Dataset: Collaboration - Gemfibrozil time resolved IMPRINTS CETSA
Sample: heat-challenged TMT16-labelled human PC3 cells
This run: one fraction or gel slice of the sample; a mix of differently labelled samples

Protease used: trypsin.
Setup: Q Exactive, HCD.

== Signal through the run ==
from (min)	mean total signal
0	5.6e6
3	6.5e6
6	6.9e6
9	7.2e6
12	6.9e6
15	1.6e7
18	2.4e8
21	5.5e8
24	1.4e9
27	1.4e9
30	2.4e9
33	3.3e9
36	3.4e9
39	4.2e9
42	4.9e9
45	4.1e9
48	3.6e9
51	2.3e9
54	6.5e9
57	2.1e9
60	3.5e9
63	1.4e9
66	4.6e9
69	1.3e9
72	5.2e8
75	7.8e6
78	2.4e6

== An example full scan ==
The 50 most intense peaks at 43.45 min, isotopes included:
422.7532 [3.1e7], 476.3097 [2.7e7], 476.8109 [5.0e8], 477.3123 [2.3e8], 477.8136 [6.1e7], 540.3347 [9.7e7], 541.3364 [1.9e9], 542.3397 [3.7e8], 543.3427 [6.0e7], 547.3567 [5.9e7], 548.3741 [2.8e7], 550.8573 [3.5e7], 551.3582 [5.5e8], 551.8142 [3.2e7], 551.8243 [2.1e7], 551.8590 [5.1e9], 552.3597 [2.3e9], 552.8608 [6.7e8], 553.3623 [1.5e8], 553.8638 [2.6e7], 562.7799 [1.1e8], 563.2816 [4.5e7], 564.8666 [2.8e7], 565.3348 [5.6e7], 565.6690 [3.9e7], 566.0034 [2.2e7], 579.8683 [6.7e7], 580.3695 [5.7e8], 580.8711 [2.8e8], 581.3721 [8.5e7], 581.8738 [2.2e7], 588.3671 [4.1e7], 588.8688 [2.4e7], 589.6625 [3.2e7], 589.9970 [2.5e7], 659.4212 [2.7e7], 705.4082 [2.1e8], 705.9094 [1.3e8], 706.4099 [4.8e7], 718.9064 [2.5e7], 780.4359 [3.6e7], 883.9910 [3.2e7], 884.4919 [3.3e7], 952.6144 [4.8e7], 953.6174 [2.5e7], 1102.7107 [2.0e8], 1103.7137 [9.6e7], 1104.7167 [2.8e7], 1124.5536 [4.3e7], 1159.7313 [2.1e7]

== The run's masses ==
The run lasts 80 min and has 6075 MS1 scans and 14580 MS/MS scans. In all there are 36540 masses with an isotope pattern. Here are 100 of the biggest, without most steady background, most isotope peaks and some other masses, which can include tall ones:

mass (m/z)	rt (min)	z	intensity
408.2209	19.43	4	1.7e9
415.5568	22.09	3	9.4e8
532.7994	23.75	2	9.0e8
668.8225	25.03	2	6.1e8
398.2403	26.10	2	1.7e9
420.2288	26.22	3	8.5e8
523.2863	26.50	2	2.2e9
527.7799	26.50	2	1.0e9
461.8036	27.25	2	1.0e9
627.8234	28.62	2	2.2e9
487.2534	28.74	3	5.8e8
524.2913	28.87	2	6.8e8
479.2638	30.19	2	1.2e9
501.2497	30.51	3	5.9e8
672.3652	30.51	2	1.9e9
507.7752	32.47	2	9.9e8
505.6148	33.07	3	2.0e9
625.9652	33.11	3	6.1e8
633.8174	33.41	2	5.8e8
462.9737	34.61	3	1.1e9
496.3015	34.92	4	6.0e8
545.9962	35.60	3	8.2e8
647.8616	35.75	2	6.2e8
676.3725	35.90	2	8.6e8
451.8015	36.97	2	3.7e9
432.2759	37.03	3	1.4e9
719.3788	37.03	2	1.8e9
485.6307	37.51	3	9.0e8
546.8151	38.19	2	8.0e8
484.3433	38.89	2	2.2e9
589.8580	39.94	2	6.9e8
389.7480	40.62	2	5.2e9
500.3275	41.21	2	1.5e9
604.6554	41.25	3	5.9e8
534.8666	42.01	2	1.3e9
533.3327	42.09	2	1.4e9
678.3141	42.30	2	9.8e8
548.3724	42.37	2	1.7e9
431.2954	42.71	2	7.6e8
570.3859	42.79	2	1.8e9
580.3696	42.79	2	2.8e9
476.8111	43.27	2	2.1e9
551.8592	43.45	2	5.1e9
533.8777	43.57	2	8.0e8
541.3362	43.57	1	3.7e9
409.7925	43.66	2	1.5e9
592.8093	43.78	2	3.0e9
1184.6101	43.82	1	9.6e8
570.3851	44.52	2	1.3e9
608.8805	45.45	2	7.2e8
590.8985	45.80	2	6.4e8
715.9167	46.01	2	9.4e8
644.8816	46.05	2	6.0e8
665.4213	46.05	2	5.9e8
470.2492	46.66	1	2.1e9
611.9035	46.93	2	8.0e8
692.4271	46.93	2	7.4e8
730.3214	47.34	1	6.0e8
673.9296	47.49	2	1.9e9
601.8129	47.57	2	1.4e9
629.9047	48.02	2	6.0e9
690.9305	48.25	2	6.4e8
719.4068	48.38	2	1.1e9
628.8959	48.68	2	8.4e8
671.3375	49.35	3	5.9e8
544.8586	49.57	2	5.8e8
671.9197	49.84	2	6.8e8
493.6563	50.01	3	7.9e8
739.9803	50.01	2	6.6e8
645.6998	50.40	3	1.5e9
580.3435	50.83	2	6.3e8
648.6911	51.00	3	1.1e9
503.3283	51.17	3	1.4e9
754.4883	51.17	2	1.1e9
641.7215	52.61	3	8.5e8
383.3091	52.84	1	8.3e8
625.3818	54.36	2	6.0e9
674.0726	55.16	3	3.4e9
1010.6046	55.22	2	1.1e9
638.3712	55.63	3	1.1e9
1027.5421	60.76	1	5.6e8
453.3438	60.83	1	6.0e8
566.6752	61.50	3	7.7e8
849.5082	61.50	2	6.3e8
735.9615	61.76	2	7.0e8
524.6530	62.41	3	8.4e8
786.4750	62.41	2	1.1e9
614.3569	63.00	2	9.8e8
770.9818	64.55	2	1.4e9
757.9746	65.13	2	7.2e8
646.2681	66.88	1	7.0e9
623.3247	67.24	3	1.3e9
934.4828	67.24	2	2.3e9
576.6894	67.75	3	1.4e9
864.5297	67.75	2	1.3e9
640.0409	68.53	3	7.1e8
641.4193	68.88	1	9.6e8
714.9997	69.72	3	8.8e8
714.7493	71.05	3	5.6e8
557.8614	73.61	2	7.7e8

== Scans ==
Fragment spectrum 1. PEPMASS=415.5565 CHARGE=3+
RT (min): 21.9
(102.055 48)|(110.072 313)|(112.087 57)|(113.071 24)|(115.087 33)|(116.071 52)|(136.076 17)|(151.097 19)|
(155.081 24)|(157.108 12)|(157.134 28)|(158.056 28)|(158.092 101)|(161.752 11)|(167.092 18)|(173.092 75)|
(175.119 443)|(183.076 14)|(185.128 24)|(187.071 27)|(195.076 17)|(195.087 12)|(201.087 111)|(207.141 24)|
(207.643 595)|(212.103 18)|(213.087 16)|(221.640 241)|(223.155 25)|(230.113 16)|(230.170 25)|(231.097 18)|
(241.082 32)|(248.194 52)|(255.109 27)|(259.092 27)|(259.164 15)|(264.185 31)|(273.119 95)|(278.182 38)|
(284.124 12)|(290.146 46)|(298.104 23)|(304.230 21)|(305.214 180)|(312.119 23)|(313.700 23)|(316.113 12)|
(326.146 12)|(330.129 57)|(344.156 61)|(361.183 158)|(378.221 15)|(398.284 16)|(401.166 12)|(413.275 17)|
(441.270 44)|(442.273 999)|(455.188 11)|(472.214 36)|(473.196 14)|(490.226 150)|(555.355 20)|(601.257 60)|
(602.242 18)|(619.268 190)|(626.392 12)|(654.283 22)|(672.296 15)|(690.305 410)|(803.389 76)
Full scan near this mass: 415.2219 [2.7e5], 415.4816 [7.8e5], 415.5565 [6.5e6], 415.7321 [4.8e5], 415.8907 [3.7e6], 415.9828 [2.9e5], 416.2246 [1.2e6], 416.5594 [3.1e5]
Proposed peptide: [+304.2071]-HIAEEADR (99%)
From: Isoform 2 of Tropomyosin alpha-3 chain (TPM3, P06753-2) (or a close relative)
Fragment matches:
y1: 175.12
y2: 290.15
y3: 361.18
y4: 490.23
y5: 619.27
y6: 690.31
y7: 803.39
b1: 442.27
b1++: 221.64
b2: 555.36
b2++: 278.18
b3: 626.39
b3++: 313.70
b4++: 378.22
y1-H2O: 157.11
y1-NH3: 158.09
y2-NH3: 273.12
y3-NH3: 344.16
y4-H2O: 472.21
y4-NH3: 473.20
y5-H2O: 601.26
y5-NH3: 602.24
y6-H2O: 672.30
internal-IA-CO: 157.13
internal-AE-CO: 173.09
internal-AE-H2O: 183.08
internal-IA: 185.13
internal-AD: 187.07
internal-AE: 201.09
internal-EE-CO: 231.10
internal-EE-H2O: 241.08
internal-EE: 259.09
internal-EAD-H2O: 298.10
internal-AEE-H2O: 312.12
internal-EAD: 316.11
internal-AEE: 330.13
internal-AEEA: 401.17
immonium E: 102.06
immonium H: 110.07
immonium R-NH3: 112.09
tag ion: 305.21

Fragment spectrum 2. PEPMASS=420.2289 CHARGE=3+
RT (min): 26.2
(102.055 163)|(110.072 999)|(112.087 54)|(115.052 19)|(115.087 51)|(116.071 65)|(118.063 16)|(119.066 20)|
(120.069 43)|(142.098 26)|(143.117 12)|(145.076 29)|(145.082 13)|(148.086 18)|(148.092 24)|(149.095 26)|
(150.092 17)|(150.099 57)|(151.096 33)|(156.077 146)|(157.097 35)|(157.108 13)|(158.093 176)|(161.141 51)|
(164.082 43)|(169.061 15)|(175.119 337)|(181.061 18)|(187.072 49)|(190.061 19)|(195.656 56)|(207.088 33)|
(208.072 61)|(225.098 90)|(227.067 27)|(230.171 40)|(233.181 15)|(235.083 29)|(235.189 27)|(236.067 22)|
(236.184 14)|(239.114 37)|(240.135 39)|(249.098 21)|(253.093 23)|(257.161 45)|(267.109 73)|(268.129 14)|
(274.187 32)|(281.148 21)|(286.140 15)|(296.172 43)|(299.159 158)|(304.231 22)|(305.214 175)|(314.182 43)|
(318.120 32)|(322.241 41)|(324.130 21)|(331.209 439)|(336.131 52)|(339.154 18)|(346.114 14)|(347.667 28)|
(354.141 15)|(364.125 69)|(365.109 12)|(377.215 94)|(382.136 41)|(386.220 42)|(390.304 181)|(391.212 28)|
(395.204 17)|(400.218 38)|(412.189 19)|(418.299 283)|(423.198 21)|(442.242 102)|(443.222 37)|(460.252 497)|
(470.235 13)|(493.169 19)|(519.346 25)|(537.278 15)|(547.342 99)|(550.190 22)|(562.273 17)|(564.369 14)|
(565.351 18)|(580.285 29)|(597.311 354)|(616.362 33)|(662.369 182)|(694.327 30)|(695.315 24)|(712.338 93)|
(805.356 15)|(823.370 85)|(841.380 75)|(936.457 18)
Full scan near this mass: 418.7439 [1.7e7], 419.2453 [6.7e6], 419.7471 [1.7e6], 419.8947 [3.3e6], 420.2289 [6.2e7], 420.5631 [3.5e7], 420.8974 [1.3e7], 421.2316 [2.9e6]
Proposed peptide: [+304.2071]-IEN[+0.9840]HEGVR (99%)
From: Pyruvate kinase PKM (PKM, P14618)
Fragment matches:
y1: 175.12
y2: 274.19
y3: 331.21
y4: 460.25
y5: 597.31
y5++: 299.16
y6: 712.34
y7: 841.38
b1: 418.30
b2: 547.34
b3: 662.37
b4++: 400.22
y1-H2O: 157.11
y1-NH3: 158.09
y2-NH3: 257.16
y3-NH3: 314.18
y4-H2O: 442.24
y4-NH3: 443.22
y5-NH3: 580.29
y6-H2O: 694.33
y6-NH3: 695.32
y6-H2O++: 347.67
y7-H2O: 823.37
y7-H2O++: 412.19
b4-H2O++: 391.21
a1: 390.30
a2: 519.35
internal-GV: 157.10
internal-EG-H2O: 169.06
internal-EG: 187.07
internal-N[+0.9840]H-CO: 225.10
internal-HE-CO: 239.11
internal-HE-H2O: 249.10
internal-N[+0.9840]H: 253.09
internal-HE: 267.11
internal-EGV-H2O: 268.13
internal-EGV: 286.14
internal-HEG: 324.13
internal-EN[+0.9840]H-H2O: 364.13
internal-EN[+0.9840]H: 382.14
internal-HEGV: 423.20
immonium E: 102.06
immonium H: 110.07
immonium R-NH3: 112.09
tag ion: 305.21

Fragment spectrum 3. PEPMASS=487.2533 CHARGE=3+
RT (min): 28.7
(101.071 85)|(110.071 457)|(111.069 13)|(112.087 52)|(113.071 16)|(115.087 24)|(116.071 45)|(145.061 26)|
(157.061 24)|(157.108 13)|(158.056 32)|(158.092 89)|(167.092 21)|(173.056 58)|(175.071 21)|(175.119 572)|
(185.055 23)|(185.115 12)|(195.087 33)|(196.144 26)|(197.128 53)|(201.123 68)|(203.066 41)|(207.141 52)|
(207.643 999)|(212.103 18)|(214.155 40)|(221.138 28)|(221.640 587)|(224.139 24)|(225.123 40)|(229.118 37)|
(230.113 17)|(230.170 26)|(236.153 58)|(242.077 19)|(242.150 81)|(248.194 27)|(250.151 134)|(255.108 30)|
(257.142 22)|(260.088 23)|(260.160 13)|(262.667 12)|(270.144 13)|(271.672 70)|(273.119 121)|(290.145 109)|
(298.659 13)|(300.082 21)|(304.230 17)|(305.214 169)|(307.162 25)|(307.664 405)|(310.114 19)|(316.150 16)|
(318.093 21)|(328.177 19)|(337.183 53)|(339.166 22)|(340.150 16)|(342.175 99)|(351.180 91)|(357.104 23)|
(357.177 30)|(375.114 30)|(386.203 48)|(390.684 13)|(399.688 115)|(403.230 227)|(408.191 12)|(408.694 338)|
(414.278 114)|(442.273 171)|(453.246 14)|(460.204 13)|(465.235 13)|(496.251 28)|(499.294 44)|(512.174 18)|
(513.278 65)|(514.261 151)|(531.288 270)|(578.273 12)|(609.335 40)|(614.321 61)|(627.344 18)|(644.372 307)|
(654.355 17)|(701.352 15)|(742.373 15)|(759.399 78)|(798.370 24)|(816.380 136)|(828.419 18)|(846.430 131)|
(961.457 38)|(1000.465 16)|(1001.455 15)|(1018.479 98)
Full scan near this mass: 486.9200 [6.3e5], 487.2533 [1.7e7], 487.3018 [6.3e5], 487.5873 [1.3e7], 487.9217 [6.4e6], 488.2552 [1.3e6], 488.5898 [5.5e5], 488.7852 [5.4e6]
Proposed peptide: [+304.2071]-HGDSDLQLDR (99%)
From: Tubulin beta chain (TUBB, P07437)
Fragment matches:
y1: 175.12
y2: 290.15
y3: 403.23
y4: 531.29
y5: 644.37
y6: 759.40
y7: 846.43
y8: 961.46
y9: 1018.48
b1: 442.27
b1++: 221.64
b2: 499.29
b2++: 250.15
b3: 614.32
b3++: 307.66
b4: 701.35
b4++: 351.18
b5: 816.38
b5++: 408.69
b6++: 465.24
y1-H2O: 157.11
y1-NH3: 158.09
y2-NH3: 273.12
y3-NH3: 386.20
y4-H2O: 513.28
y4-NH3: 514.26
y4-H2O++: 257.14
y5-NH3: 627.34
y6-NH3: 742.37
y7-H2O: 828.42
y9-H2O: 1000.47
y9-NH3: 1001.46
b3-H2O++: 298.66
b4-H2O++: 342.18
b5-H2O: 798.37
b5-H2O++: 399.69
a1: 414.28
internal-GD-CO: 145.06
internal-GD: 173.06
internal-DS-CO: 175.07
internal-DS-H2O: 185.06
internal-DL-CO: 201.12
internal-DS: 203.07
internal-LQ-CO: 214.16
internal-DL: 229.12
internal-GDS-H2O: 242.08
internal-LQ: 242.15
internal-GDS: 260.09
internal-DSD-H2O: 300.08
internal-SDL: 316.15
internal-DSD: 318.09
internal-DLQ: 357.18
internal-GDSD: 375.11
immonium Q: 101.07
immonium H: 110.07
immonium R-NH3: 112.09
tag ion: 305.21

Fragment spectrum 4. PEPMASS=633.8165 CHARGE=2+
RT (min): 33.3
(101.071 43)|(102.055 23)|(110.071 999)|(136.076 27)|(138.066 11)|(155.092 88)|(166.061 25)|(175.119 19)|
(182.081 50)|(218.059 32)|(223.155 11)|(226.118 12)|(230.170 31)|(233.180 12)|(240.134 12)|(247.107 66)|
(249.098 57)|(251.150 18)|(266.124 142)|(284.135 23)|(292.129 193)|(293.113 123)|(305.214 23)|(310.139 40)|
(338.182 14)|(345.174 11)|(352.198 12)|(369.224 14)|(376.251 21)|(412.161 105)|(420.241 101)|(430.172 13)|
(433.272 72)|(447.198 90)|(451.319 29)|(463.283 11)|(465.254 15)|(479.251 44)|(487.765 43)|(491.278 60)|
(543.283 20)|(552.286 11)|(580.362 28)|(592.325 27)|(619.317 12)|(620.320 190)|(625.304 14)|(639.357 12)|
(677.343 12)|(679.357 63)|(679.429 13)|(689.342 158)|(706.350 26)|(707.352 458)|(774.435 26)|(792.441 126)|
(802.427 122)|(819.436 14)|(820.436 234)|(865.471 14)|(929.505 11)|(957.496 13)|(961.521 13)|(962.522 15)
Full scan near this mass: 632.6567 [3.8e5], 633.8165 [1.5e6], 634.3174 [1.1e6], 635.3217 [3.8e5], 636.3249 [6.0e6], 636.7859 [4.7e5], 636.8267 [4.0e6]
Proposed peptide: [+304.2071]-DAESIHQY (99%)
From: Puromycin-sensitive aminopeptidase (NPEPPS, P55786)
Fragment matches:
y1: 182.08
y2: 310.14
y3: 447.20
b1: 420.24
b2: 491.28
b3: 620.32
b4: 707.35
b5: 820.44
b6: 957.50
b6++: 479.25
b7++: 543.28
y2-H2O: 292.13
y2-NH3: 293.11
y3-NH3: 430.17
b4-H2O: 689.34
b5-H2O: 802.43
a2: 463.28
a3: 592.33
a4: 679.36
a5: 792.44
a6: 929.51
precursor-NH3++: 625.30
internal-IH-CO: 223.16
internal-IH: 251.15
internal-HQ: 266.12
internal-SIH: 338.18
immonium Q: 101.07
immonium E: 102.06
immonium H: 110.07
immonium Y: 136.08
tag ion: 305.21

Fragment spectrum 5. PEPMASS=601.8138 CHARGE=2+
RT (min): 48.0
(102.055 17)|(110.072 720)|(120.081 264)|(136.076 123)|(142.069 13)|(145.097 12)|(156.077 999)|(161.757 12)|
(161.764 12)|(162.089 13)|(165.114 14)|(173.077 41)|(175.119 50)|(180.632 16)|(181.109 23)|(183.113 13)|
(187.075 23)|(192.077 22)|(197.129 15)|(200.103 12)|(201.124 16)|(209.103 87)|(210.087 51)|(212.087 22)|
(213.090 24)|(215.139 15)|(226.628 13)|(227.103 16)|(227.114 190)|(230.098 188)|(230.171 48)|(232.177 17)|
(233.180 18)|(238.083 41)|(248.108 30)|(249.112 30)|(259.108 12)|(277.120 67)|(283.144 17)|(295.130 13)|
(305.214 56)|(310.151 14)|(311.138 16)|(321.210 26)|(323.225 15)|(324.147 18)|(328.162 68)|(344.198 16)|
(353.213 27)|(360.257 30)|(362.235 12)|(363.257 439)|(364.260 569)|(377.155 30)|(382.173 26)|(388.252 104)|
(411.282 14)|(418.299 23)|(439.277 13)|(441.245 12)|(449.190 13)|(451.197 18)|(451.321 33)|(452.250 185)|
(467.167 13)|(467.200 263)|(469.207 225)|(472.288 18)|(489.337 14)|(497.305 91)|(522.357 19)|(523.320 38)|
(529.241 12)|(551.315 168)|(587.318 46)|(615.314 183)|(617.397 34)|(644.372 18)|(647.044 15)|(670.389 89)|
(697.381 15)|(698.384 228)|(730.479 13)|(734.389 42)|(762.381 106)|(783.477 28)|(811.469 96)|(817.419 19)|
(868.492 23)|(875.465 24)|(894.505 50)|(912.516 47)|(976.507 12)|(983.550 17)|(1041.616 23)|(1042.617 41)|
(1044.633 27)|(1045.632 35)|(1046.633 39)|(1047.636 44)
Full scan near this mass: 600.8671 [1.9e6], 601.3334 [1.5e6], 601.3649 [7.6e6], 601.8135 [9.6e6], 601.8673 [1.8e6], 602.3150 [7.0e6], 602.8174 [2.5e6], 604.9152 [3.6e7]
Proposed peptide: [+304.2071]-M[+15.9949]YFLTAH (99%)
From: Protease 1 (P15636, Achromobacter lyticus), a common contaminant
Fragment matches:
y1: 156.08
y2: 227.11
y3: 328.16
y4: 441.25
b1: 452.25
b2: 615.31
b3: 762.38
b4: 875.47
b5: 976.51
y2-H2O: 209.10
y3-H2O: 310.15
b2-CH4SO: 551.32
b3-CH4SO: 698.38
b4-CH4SO: 811.47
b5-CH4SO: 912.52
b6-CH4SO: 983.55
a2: 587.32
a3: 734.39
internal-LT-H2O: 197.13
internal-LT: 215.14
internal-YF-CO: 283.14
internal-YF: 311.14
immonium H: 110.07
immonium F: 120.08
immonium Y: 136.08
tag ion: 305.21

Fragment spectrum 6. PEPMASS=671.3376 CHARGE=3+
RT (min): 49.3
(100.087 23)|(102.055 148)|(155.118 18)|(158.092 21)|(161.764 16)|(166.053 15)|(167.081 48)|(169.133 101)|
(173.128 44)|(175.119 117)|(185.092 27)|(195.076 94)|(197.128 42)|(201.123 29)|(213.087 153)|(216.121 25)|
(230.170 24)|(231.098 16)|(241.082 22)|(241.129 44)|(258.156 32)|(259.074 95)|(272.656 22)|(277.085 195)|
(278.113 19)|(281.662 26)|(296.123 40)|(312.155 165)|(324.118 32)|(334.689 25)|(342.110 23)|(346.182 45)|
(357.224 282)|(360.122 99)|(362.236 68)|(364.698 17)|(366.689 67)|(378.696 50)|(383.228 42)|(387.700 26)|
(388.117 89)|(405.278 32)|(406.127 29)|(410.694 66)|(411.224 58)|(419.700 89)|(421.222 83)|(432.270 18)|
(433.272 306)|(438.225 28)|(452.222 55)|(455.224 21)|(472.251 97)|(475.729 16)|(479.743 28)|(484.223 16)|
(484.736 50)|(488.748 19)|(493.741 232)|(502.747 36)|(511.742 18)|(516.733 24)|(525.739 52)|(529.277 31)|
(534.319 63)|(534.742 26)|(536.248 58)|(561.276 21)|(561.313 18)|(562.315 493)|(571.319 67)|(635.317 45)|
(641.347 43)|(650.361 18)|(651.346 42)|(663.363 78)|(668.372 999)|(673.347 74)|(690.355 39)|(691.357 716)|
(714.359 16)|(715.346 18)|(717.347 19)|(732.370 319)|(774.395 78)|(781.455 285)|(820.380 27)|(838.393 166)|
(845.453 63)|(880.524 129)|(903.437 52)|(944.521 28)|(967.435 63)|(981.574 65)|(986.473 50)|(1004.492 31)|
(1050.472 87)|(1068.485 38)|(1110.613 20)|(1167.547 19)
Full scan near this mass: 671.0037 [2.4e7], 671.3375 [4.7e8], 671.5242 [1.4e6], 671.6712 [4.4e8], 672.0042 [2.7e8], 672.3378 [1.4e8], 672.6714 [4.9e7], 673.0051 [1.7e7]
Proposed peptide: [+304.2071]-GAEEM[+15.9949]ETVIPVDVM[+15.9949]R (99%)
From: Parkinson disease protein 7 (PARK7, Q99497)
Fragment matches:
y1: 175.12
y3: 421.22
y4: 536.25
y5: 635.32
y6: 732.37
y6++: 366.69
y7: 845.45
y8: 944.52
b1: 362.24
b2: 433.27
b3: 562.32
b4: 691.36
b5: 838.39
b6: 967.44
b7: 1068.49
b8: 1167.55
y1-NH3: 158.09
y2-CH4SO: 258.16
y3-CH4SO: 357.22
y4-CH4SO: 472.25
y5-CH4SO: 571.32
y6-CH4SO: 668.37
y6-H2O: 714.36
y6-NH3: 715.35
y6-CH4SO++: 334.69
y7-CH4SO: 781.46
y8-CH4SO: 880.52
y9-CH4SO: 981.57
y10-CH4SO: 1110.61
b4-H2O: 673.35
b5-CH4SO: 774.40
b5-H2O: 820.38
b6-CH4SO: 903.44
b7-H2O: 1050.47
a2: 405.28
a3: 534.32
a4: 663.36
internal-PVD: 312.16
internal-EEM[+15.9949]-H2O: 388.12
internal-EEM[+15.9949]: 406.13
internal-PVDV: 411.22
immonium E: 102.06

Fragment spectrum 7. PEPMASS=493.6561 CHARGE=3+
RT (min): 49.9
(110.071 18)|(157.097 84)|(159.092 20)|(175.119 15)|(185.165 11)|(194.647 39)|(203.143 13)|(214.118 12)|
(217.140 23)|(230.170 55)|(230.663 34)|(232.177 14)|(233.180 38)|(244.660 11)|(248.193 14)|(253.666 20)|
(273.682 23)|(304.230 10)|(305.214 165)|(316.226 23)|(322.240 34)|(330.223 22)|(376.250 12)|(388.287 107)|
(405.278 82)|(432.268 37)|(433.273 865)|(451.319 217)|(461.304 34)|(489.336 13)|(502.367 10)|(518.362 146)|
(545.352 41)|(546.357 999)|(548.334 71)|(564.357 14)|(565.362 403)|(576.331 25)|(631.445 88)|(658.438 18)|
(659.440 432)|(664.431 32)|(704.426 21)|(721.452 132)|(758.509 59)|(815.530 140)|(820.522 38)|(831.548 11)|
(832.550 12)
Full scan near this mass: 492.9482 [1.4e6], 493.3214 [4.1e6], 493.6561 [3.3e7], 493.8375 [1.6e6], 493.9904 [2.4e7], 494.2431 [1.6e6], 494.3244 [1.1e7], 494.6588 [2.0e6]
Proposed peptide: [+304.2071]-QLIVGVNK[+304.2071] (95%)
From: Elongation factor 1-alpha 2 (EEF1A2, Q05639) (or a close relative)
Fragment matches:
y1: 451.32
y2: 565.36
y3: 664.43
y4: 721.45
y5: 820.52
b1: 433.27
b2: 546.36
b3: 659.44
b4: 758.51
b5: 815.53
y2-NH3: 548.33
y4-NH3: 704.43
a1: 405.28
a2: 518.36
a3: 631.45
internal-VG: 157.10
internal-VN: 214.12
tag ion: 305.21

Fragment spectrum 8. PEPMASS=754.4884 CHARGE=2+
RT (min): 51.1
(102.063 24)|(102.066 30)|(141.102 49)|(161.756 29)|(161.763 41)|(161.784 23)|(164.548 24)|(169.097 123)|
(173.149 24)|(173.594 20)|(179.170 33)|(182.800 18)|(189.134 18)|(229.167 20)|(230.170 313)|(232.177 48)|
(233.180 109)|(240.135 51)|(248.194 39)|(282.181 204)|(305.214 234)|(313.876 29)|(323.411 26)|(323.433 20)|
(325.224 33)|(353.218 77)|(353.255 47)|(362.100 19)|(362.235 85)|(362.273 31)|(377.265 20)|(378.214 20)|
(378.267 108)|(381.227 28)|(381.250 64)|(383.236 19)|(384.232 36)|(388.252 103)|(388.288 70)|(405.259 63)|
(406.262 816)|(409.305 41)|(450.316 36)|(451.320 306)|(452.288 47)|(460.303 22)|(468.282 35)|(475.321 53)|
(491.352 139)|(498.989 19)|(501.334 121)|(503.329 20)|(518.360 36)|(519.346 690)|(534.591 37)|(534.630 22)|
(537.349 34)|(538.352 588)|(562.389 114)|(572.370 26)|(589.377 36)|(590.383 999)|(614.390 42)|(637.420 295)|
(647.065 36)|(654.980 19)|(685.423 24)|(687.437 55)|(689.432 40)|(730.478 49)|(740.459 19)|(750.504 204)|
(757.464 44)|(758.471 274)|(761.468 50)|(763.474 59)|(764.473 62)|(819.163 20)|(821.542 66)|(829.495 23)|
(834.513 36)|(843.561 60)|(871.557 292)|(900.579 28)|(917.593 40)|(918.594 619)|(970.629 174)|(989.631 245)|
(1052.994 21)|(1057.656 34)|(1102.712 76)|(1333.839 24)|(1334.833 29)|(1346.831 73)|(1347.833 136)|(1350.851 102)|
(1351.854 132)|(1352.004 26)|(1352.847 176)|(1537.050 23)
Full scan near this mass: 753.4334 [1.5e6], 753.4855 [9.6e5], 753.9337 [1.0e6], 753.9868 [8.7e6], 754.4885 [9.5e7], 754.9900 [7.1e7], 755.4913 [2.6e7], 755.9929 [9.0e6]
Proposed peptide: [+304.2071]-TIAPALVSK[+304.2071] (99%)
From: Alpha-enolase (ENO1, P06733)
Fragment matches:
y1: 451.32
y2: 538.35
y3: 637.42
y4: 750.50
y5: 821.54
y6: 918.59
y7: 989.63
y8: 1102.71
b1: 406.26
b2: 519.35
b3: 590.38
b4: 687.44
b5: 758.47
b6: 871.56
b7: 970.63
b8: 1057.66
y6-H2O: 900.58
b2-H2O: 501.33
b3-H2O: 572.37
b5-H2O: 740.46
a1: 378.27
a2: 491.35
a3: 562.39
a5: 730.48
a6: 843.56
internal-AP-CO: 141.10
internal-AP: 169.10
internal-APA: 240.14
internal-IAP: 282.18
internal-IAPA: 353.22
internal-PALV: 381.25
internal-PALVS: 468.28
tag ion: 305.21

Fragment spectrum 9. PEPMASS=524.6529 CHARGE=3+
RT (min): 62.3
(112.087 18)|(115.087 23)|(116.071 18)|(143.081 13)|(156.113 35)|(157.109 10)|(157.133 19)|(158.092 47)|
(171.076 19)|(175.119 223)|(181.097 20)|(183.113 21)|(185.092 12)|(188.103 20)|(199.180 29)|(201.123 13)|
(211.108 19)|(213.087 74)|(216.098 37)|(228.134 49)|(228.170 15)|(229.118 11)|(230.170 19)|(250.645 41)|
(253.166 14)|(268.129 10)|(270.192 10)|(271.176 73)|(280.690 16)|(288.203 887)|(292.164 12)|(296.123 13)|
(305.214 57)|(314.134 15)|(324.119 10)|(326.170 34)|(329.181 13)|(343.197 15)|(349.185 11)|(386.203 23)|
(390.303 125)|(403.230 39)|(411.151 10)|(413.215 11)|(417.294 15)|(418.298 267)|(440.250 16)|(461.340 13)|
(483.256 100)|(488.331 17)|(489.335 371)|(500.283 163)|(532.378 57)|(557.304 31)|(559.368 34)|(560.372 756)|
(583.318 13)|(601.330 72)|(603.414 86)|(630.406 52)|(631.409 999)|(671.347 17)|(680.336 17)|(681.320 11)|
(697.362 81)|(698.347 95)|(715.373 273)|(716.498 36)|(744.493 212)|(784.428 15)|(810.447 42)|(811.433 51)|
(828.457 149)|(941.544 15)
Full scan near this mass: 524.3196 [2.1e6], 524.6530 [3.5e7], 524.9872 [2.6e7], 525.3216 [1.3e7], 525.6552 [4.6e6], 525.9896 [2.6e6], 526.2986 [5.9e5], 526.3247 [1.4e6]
Proposed peptide: [+304.2071]-IAAAILNTPDLR (99%)
From: Aspartate aminotransferase, mitochondrial (GOT2, P00505)
Fragment matches:
y1: 175.12
y2: 288.20
y3: 403.23
y4: 500.28
y4++: 250.65
y5: 601.33
y6: 715.37
y7: 828.46
y8: 941.54
b1: 418.30
b2: 489.34
b3: 560.37
b4: 631.41
b5: 744.49
y1-H2O: 157.11
y1-NH3: 158.09
y2-H2O: 270.19
y2-NH3: 271.18
y3-NH3: 386.20
y4-NH3: 483.26
y5-H2O: 583.32
y5-H2O++: 292.16
y6-H2O: 697.36
y6-NH3: 698.35
y6-H2O++: 349.19
y7-H2O: 810.45
y7-NH3: 811.43
a1: 390.30
a2: 461.34
a3: 532.38
a4: 603.41
a5: 716.50
internal-AA-CO: 115.09
internal-AA: 143.08
internal-PD-CO: 185.09
internal-NT-CO: 188.10
internal-DL-CO: 201.12
internal-PD: 213.09
internal-NT: 216.10
internal-LN: 228.13
internal-DL: 229.12
internal-TPD-H2O: 296.12
internal-TPD: 314.13
internal-PDL: 326.17
internal-LNT: 329.18
immonium R-NH3: 112.09
tag ion: 305.21

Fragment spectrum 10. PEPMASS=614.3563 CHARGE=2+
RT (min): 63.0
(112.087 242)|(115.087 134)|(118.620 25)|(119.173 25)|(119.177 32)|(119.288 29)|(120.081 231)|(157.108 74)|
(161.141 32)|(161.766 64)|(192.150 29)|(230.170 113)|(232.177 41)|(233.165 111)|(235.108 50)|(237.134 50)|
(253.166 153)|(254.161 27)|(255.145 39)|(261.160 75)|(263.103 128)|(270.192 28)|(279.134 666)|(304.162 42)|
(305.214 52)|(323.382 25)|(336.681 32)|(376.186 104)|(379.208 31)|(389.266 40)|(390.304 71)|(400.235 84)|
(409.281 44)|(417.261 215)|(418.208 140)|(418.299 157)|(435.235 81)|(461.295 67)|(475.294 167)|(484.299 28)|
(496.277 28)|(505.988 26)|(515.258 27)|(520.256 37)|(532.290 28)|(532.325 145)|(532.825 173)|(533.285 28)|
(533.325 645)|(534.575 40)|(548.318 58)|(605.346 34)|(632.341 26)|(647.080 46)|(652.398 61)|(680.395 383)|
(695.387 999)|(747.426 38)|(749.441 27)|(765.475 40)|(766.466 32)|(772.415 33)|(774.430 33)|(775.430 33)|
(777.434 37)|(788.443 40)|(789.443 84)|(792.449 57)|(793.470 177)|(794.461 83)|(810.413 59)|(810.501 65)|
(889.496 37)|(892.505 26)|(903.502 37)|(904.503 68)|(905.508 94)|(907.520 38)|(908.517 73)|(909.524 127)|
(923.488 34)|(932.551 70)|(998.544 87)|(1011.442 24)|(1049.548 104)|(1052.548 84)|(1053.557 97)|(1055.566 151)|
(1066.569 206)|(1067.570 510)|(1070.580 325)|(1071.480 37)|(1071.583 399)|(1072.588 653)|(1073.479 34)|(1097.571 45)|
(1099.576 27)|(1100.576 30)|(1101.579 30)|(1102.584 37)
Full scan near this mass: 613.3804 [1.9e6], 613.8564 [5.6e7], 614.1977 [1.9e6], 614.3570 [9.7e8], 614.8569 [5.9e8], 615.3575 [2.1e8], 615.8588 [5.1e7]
Proposed peptide: [+304.2071]-LDFLRPY (90%)
From: Proteasome subunit beta type-7 (PSMB7, Q99436)
Fragment matches:
y2: 279.13
y3: 435.24
y4: 548.32
y5: 695.39
y6: 810.41
b1: 418.30
b2: 533.33
b3: 680.40
b4: 793.47
b5++: 475.29
y3-NH3: 418.21
b5-NH3: 932.55
a1: 390.30
a3: 652.40
precursor-H2O++: 605.35
internal-DFL: 376.19
internal-FLR: 417.26
internal-DFLR: 532.29
immonium R-NH3: 112.09
immonium F: 120.08
tag ion: 305.21

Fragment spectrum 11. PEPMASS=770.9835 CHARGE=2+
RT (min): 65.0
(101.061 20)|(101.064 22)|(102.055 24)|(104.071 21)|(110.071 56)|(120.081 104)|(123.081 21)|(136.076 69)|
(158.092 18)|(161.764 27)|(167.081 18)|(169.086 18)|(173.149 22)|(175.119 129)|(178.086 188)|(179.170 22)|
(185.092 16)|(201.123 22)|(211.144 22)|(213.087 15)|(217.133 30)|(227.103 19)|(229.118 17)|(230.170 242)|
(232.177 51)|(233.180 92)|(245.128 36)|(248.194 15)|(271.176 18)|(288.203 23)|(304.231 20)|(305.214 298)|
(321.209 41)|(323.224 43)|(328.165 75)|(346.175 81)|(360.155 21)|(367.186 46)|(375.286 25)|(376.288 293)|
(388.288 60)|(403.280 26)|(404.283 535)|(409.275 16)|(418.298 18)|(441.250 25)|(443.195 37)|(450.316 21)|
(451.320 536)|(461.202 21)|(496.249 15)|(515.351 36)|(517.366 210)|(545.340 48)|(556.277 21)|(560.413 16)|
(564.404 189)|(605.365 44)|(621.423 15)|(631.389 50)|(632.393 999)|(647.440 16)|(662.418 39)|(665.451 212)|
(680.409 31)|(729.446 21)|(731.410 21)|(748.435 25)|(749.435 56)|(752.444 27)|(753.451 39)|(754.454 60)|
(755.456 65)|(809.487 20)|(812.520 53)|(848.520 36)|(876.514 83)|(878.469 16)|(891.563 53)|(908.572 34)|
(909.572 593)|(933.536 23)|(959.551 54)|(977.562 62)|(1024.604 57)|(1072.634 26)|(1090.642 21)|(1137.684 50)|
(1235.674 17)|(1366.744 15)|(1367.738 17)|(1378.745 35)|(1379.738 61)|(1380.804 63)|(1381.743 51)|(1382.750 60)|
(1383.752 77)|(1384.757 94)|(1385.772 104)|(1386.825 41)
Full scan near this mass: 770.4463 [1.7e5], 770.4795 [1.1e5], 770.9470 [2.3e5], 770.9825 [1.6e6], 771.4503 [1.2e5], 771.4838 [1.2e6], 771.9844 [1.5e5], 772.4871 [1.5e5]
Proposed peptide: [+304.2071]-VLDPFTIK[+304.2071] (80%); alternatively [+304.2071]-VIDPFTIK[+304.2071] (20%)
The I/L forms fit the peaks equally well.
From: Transketolase (TKT, P29401) (or a close relative)
Fragment matches under the best match:
y1: 451.32
y2: 564.40
y3: 665.45
y4: 812.52
y5: 909.57
y6: 1024.60
y7: 1137.68
b1: 404.28
b2: 517.37
b3: 632.39
b4: 729.45
b5: 876.51
b6: 977.56
b7: 1090.64
y3-H2O: 647.44
y5-H2O: 891.56
b6-H2O: 959.55
b7-H2O: 1072.63
a1: 376.29
a5: 848.52
internal-DP-CO: 185.09
internal-LD-CO: 201.12
internal-DP: 213.09
internal-PF-CO: 217.13
internal-LD: 229.12
internal-PF: 245.13
internal-PFT-H2O: 328.17
internal-PFT: 346.18
internal-DPF: 360.16
internal-DPFT: 461.20
immonium F: 120.08
tag ion: 305.21

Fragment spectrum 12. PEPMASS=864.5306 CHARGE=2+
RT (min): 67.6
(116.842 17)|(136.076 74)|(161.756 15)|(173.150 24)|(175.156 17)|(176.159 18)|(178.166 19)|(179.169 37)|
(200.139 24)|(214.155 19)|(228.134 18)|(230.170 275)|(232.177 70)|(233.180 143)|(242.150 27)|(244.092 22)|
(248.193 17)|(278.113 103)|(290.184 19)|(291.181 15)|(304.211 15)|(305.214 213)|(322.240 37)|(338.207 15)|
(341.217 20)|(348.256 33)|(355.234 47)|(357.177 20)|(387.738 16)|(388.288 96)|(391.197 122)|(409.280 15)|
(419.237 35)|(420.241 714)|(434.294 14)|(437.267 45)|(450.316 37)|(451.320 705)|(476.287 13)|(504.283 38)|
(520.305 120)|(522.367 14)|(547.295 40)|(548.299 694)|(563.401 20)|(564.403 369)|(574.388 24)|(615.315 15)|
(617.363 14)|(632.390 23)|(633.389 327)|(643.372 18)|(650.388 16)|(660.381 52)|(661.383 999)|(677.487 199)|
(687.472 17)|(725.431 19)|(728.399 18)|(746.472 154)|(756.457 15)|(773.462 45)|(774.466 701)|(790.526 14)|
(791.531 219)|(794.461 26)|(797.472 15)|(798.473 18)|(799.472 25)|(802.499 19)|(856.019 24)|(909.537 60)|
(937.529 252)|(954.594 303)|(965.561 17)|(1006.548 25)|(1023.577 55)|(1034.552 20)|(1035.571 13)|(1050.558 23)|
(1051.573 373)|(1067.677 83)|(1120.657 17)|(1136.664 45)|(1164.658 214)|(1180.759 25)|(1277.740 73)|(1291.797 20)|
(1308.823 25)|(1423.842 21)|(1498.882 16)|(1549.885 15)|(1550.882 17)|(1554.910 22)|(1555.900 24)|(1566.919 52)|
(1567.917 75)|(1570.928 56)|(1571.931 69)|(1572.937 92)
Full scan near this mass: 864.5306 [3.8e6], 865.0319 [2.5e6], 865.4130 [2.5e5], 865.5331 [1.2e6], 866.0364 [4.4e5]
Proposed peptide: [+304.2071]-DQLIYNLLK[+304.2071] (99%)
From: L-lactate dehydrogenase A chain (LDHA, P00338)
Fragment matches:
y1: 451.32
y2: 564.40
y3: 677.49
y4: 791.53
y5: 954.59
y6: 1067.68
y7: 1180.76
y8: 1308.82
b1: 420.24
b2: 548.30
b3: 661.38
b4: 774.47
b5: 937.53
b6: 1051.57
b7: 1164.66
b8: 1277.74
y1-NH3: 434.29
y8-NH3: 1291.80
b3-H2O: 643.37
b4-H2O: 756.46
b6-NH3: 1034.55
a2: 520.31
a3: 633.39
a4: 746.47
a5: 909.54
a6: 1023.58
a7: 1136.66
precursor-NH3++: 856.02
internal-NL-CO: 200.14
internal-QL-CO: 214.16
internal-NL: 228.13
internal-QL: 242.15
internal-YN: 278.11
internal-NLL: 341.22
internal-QLI: 355.23
internal-IYN: 391.20
internal-LIYN: 504.28
immonium Y: 136.08
tag ion: 305.21

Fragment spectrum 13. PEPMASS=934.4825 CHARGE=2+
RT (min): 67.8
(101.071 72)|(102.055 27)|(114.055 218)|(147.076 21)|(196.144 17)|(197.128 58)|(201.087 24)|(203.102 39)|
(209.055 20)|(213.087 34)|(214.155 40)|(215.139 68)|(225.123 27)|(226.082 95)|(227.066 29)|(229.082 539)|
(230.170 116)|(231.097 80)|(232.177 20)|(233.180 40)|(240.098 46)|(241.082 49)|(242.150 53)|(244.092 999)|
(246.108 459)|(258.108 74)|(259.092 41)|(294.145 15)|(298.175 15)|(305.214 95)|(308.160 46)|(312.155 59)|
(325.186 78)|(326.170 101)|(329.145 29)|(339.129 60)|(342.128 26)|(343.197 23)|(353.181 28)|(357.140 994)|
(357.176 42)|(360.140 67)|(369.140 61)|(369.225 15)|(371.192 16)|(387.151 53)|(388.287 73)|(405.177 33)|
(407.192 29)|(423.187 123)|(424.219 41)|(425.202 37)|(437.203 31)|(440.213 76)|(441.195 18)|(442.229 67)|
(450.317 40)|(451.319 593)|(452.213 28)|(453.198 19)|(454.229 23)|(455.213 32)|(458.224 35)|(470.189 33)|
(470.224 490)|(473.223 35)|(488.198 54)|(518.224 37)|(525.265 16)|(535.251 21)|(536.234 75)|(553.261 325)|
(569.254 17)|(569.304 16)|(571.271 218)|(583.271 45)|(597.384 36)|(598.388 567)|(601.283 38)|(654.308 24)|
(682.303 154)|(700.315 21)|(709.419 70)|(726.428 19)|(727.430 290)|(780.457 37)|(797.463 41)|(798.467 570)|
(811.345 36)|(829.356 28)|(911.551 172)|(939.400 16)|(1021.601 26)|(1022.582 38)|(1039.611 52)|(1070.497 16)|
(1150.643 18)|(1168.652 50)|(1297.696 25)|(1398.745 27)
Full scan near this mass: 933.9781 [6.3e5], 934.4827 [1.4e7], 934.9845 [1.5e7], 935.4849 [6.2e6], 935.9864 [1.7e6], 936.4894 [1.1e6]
Proposed peptide: [+42.0106]-ADQLTEEQIAEFK[+304.2071] (99%)
From: Calmodulin-1 (CALM1, P0DP23)
Fragment matches:
y1: 451.32
y2: 598.39
y3: 727.43
y4: 798.47
y5: 911.55
y6: 1039.61
y7: 1168.65
y8: 1297.70
y9: 1398.75
b1: 114.06
b2: 229.08
b3: 357.14
b4: 470.22
b5: 571.27
b6: 700.32
b7: 829.36
b9: 1070.50
y3-H2O: 709.42
y4-H2O: 780.46
y6-H2O: 1021.60
y6-NH3: 1022.58
y7-H2O: 1150.64
b3-H2O: 339.13
b4-H2O: 452.21
b4-NH3: 453.20
b5-H2O: 553.26
b6-H2O: 682.30
b7-H2O: 811.35
b8-H2O: 939.40
a2: 201.09
a3: 329.15
a4: 442.23
internal-LT-H2O: 197.13
internal-TE-CO: 203.10
internal-TE-H2O: 213.09
internal-QL-CO: 214.16
internal-LT: 215.14
internal-TE: 231.10
internal-EQ-H2O: 240.10
internal-EE-H2O: 241.08
internal-QL: 242.15
internal-DQ: 244.09
internal-EQ: 258.11
internal-EE: 259.09
internal-QLT-H2O: 325.19
internal-TEE-H2O: 342.13
internal-QLT: 343.20
internal-EQI-H2O: 353.18
internal-DQL: 357.18
internal-TEE: 360.14
internal-EEQ-H2O: 369.14
internal-EQI: 371.19
internal-EEQ: 387.15
internal-DQLT: 458.22
internal-LTEE: 473.22
internal-TEEQ: 488.20
immonium Q: 101.07
immonium E: 102.06
tag ion: 305.21

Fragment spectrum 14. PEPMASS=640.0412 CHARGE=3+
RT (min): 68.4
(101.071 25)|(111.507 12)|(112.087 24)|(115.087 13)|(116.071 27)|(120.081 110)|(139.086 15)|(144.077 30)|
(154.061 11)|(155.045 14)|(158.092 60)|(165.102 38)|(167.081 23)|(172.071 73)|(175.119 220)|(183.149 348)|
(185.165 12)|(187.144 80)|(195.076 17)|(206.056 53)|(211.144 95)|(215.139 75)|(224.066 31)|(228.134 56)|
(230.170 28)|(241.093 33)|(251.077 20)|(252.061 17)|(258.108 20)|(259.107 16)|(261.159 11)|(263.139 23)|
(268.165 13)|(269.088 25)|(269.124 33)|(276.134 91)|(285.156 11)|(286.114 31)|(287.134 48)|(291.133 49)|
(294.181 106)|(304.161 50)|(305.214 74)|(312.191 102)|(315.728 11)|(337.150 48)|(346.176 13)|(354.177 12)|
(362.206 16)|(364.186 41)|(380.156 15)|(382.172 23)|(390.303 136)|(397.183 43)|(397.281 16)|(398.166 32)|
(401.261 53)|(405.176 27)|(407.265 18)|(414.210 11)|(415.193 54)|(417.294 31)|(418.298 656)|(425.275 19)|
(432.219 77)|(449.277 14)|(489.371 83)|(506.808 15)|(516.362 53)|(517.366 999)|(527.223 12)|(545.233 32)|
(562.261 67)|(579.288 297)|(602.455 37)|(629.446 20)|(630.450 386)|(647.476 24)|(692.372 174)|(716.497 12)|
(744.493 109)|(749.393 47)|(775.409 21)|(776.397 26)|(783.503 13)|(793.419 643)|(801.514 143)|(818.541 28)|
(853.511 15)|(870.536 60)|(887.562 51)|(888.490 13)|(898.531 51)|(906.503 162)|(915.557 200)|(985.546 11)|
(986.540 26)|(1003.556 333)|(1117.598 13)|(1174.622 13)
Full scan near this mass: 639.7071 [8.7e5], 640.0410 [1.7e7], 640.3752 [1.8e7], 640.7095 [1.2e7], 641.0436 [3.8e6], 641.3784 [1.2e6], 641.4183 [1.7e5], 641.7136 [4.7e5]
Proposed peptide: [+304.2071]-LVINGNPITIFQER (99%)
From: Glyceraldehyde-3-phosphate dehydrogenase (GAPDH, P04406)
Fragment matches:
y1: 175.12
y2: 304.16
y3: 432.22
y4: 579.29
y5: 692.37
y6: 793.42
y7: 906.50
y8: 1003.56
y9: 1117.60
y10: 1174.62
b1: 418.30
b2: 517.37
b3: 630.45
b4: 744.49
b5: 801.51
b6: 915.56
y1-NH3: 158.09
y2-NH3: 287.13
y3-H2O: 414.21
y3-NH3: 415.19
y4-NH3: 562.26
y6-H2O: 775.41
y6-NH3: 776.40
y7-H2O: 888.49
y8-H2O: 985.55
b5-H2O: 783.50
b6-NH3: 898.53
a1: 390.30
a2: 489.37
a3: 602.46
a4: 716.50
a6: 887.56
internal-NG-CO: 144.08
internal-NG: 172.07
internal-PI-CO: 183.15
internal-IT-CO: 187.14
internal-PI: 211.14
internal-IT: 215.14
internal-IN: 228.13
internal-QE: 258.11
internal-IF: 261.16
internal-GNP: 269.12
internal-FQ: 276.13
internal-ING: 285.16
internal-NGN: 286.11
internal-PIT-H2O: 294.18
internal-PIT: 312.19
internal-TIF: 362.21
internal-FQE: 405.18
internal-PITI: 425.28
immonium Q: 101.07
immonium R-NH3: 112.09
immonium F: 120.08
tag ion: 305.21

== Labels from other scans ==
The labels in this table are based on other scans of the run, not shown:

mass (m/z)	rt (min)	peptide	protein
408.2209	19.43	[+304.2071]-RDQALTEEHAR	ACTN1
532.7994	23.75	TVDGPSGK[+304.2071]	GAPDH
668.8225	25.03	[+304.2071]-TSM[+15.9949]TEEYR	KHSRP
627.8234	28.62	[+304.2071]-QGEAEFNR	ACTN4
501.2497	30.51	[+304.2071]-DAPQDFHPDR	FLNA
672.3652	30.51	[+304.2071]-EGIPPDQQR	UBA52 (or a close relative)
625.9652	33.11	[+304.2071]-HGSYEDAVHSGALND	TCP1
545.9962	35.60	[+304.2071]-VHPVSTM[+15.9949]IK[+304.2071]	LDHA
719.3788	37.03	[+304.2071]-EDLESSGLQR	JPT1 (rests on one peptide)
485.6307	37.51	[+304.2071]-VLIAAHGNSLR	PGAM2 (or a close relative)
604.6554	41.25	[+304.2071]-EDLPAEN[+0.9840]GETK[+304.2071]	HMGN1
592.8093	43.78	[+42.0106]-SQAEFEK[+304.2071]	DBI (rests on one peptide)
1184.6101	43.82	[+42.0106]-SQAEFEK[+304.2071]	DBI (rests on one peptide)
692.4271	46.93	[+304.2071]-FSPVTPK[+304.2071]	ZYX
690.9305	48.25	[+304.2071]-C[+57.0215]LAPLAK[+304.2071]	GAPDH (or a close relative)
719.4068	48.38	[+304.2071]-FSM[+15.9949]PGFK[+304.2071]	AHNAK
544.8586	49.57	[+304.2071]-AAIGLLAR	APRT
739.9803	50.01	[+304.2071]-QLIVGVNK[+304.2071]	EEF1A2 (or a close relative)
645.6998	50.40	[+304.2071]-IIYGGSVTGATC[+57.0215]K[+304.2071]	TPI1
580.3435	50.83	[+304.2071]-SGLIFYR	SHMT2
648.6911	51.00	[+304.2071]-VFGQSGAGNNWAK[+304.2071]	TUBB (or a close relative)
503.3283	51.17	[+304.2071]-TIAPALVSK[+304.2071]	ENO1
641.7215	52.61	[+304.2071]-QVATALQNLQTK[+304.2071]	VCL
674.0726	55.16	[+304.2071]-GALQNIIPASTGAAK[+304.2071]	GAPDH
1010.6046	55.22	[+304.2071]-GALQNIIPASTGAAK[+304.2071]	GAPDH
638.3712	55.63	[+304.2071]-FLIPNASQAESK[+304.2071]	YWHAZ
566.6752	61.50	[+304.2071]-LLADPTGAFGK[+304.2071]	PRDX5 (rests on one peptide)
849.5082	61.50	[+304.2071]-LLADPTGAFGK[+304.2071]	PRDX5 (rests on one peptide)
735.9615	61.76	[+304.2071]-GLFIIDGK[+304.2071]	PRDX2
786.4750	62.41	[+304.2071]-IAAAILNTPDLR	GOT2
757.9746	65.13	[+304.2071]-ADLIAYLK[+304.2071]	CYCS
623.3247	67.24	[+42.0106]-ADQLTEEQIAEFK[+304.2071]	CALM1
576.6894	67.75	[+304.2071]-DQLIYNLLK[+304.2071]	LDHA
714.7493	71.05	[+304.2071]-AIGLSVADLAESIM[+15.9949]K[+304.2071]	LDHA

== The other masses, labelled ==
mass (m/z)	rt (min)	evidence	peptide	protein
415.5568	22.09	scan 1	[+304.2071]-HIAEEADR	TPM3 (or a close relative)
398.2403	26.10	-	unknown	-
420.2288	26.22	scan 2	[+304.2071]-IEN[+0.9840]HEGVR	PKM
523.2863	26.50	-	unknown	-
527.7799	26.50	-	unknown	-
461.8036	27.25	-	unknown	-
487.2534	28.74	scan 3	[+304.2071]-HGDSDLQLDR	TUBB
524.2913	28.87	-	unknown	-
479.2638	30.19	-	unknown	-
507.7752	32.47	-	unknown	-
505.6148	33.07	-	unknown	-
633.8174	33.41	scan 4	[+304.2071]-DAESIHQY	NPEPPS
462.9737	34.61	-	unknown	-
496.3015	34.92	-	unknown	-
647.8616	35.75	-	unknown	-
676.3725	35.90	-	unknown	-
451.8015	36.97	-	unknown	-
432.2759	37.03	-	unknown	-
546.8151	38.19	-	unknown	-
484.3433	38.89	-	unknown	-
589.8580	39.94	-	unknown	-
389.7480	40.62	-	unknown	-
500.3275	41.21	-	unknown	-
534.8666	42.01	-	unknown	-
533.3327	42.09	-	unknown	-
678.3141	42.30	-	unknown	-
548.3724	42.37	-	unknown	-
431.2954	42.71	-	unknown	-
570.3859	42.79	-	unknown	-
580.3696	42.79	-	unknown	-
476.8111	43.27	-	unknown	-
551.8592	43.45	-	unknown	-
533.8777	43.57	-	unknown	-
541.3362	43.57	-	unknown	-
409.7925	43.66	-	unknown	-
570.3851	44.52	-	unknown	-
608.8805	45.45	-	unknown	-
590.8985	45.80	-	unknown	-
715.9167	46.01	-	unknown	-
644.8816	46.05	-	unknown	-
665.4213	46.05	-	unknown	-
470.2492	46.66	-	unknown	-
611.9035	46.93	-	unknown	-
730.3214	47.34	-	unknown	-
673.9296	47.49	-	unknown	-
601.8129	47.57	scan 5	[+304.2071]-M[+15.9949]YFLTAH	Protease 1 (P15636) of Achromobacter lyticus, a contaminant
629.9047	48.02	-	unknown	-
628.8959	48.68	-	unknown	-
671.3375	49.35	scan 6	[+304.2071]-GAEEM[+15.9949]ETVIPVDVM[+15.9949]R	PARK7
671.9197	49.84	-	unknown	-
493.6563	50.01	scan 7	[+304.2071]-QLIVGVNK[+304.2071]	EEF1A2 (or a close relative)
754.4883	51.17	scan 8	[+304.2071]-TIAPALVSK[+304.2071]	ENO1
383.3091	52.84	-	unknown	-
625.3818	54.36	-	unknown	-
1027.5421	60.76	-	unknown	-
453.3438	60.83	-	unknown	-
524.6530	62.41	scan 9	[+304.2071]-IAAAILNTPDLR	GOT2
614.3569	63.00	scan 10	[+304.2071]-LDFLRPY	PSMB7
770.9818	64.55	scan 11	[+304.2071]-VLDPFTIK[+304.2071] (I or L uncertain)	TKT (or a close relative)
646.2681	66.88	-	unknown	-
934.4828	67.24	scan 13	[+42.0106]-ADQLTEEQIAEFK[+304.2071]	CALM1
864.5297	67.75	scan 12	[+304.2071]-DQLIYNLLK[+304.2071]	LDHA
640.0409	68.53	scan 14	[+304.2071]-LVINGNPITIFQER	GAPDH
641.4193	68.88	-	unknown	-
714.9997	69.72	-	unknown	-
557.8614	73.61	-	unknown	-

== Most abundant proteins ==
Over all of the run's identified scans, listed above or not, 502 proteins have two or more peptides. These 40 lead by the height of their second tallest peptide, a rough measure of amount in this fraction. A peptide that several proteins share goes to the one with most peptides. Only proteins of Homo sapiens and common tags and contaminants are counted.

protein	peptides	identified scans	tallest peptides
Glyceraldehyde-3-phosphate dehydrogenase (GAPDH, P04406)	14	73	3.4e9 3.3e9 9.0e8
Isoform 2 of Tropomyosin alpha-3 chain (TPM3, P06753-2) (or a close relative)	2	13	1.7e9 9.4e8
Pyruvate kinase PKM (PKM, P14618)	22	67	1.8e9 8.5e8 2.7e8
L-lactate dehydrogenase A chain (LDHA, P00338)	13	35	1.4e9 8.2e8 5.6e8
14-3-3 protein zeta/delta (YWHAZ, P63104)	3	21	1.1e9 7.9e8 2.8e6
Tubulin beta chain (TUBB, P07437)	13	27	1.1e9 5.8e8 3.5e8
Parkinson disease protein 7 (PARK7, Q99497)	7	15	5.9e8 5.1e8 1.1e8
Protease 1 (P15636, Achromobacter lyticus), a common contaminant	16	44	1.4e9 4.3e8 2.8e8
Vinculin (VCL, P18206)	17	39	8.5e8 3.8e8 3.0e8
Zyxin (ZYX, Q15942)	10	17	7.4e8 3.8e8 1.4e7
Aspartate aminotransferase, mitochondrial (GOT2, P00505)	4	12	1.1e9 3.7e8 6.2e7
Alpha-enolase (ENO1, P06733)	8	20	1.4e9 3.1e8 1.3e8
Elongation factor 1-alpha 2 (EEF1A2, Q05639)	11	16	7.9e8 2.8e8 5.6e7
A-kinase anchor protein 12 (AKAP12, Q02952)	11	14	3.3e8 2.8e8 9.6e7
Tubulin alpha-1B chain (TUBA1B, P68363) (or a close relative)	14	32	5.6e8 2.7e8 2.4e8
Non-histone chromosomal protein HMG-14 (HMGN1, P05114)	3	8	5.9e8 2.7e8 1.4e7
Calpain small subunit 1 (CAPNS1, P04632)	4	5	2.5e8 2.5e8 2.4e7
ATP-dependent 6-phosphofructokinase, muscle type (PFKM, P08237)	3	6	4.3e8 1.9e8 5.1e6
Alpha-actinin-4 (ACTN4, O43707)	11	23	2.2e9 1.8e8 9.8e7
Glucosamine 6-phosphate N-acetyltransferase (GNPNAT1, Q96EK6)	3	6	4.3e8 1.8e8 1.1e7
Neuroblast differentiation-associated protein AHNAK (AHNAK, Q09666)	22	35	1.1e9 1.7e8 8.3e7
Transitional endoplasmic reticulum ATPase (VCP, P55072)	7	11	2.6e8 1.7e8 1.1e8
Aspartate aminotransferase, cytoplasmic (GOT1, P17174)	5	7	3.8e8 1.6e8 5.1e7
Serine hydroxymethyltransferase, mitochondrial (SHMT2, P34897)	5	9	6.3e8 1.5e8 1.1e8
Heat shock cognate 71 kDa protein (HSPA8, P11142)	10	22	4.8e8 1.4e8 5.3e7
Glucose-6-phosphate isomerase (GPI, P06744)	7	10	4.3e8 1.4e8 9.8e7
Transketolase (TKT, P29401)	5	12	1.4e9 1.2e8 1.3e7
Catalase (CAT, P04040)	7	10	1.4e8 1.2e8 4.1e7
Far upstream element-binding protein 2 (KHSRP, Q92945)	5	8	6.1e8 1.2e8 1.6e7
Elongation factor 2 (EEF2, P13639)	11	21	4.3e8 1.1e8 3.0e7
Vimentin (VIM, P08670)	11	13	1.2e8 1.1e8 8.1e7
Moesin (MSN, P26038)	6	12	6.0e8 1.1e8 9.5e6
Filamin-A (FLNA, P21333)	10	14	5.9e8 1.0e8 6.0e7
Calcium-binding protein 39 (CAB39, Q9Y376)	5	8	1.1e8 1.0e8 6.5e7
SAP domain-containing ribonucleoprotein (SARNP, P82979)	4	6	3.1e8 1.0e8 2.0e7
Ribose-phosphate pyrophosphokinase 1 (PRPS1, P60891) (or a close relative)	2	4	1.3e8 1.0e8
Cytochrome c (CYCS, P99999)	3	5	7.2e8 9.7e7 6.1e6
Calpastatin (CAST, P20810)	5	20	1.4e8 9.3e7 8.9e7
Retinaldehyde dehydrogenase 3 (ALDH1A3, P47895)	9	18	2.5e8 9.3e7 3.3e7
Glycogen phosphorylase, brain form (PYGB, P11216)	7	14	1.2e8 8.3e7 5.2e7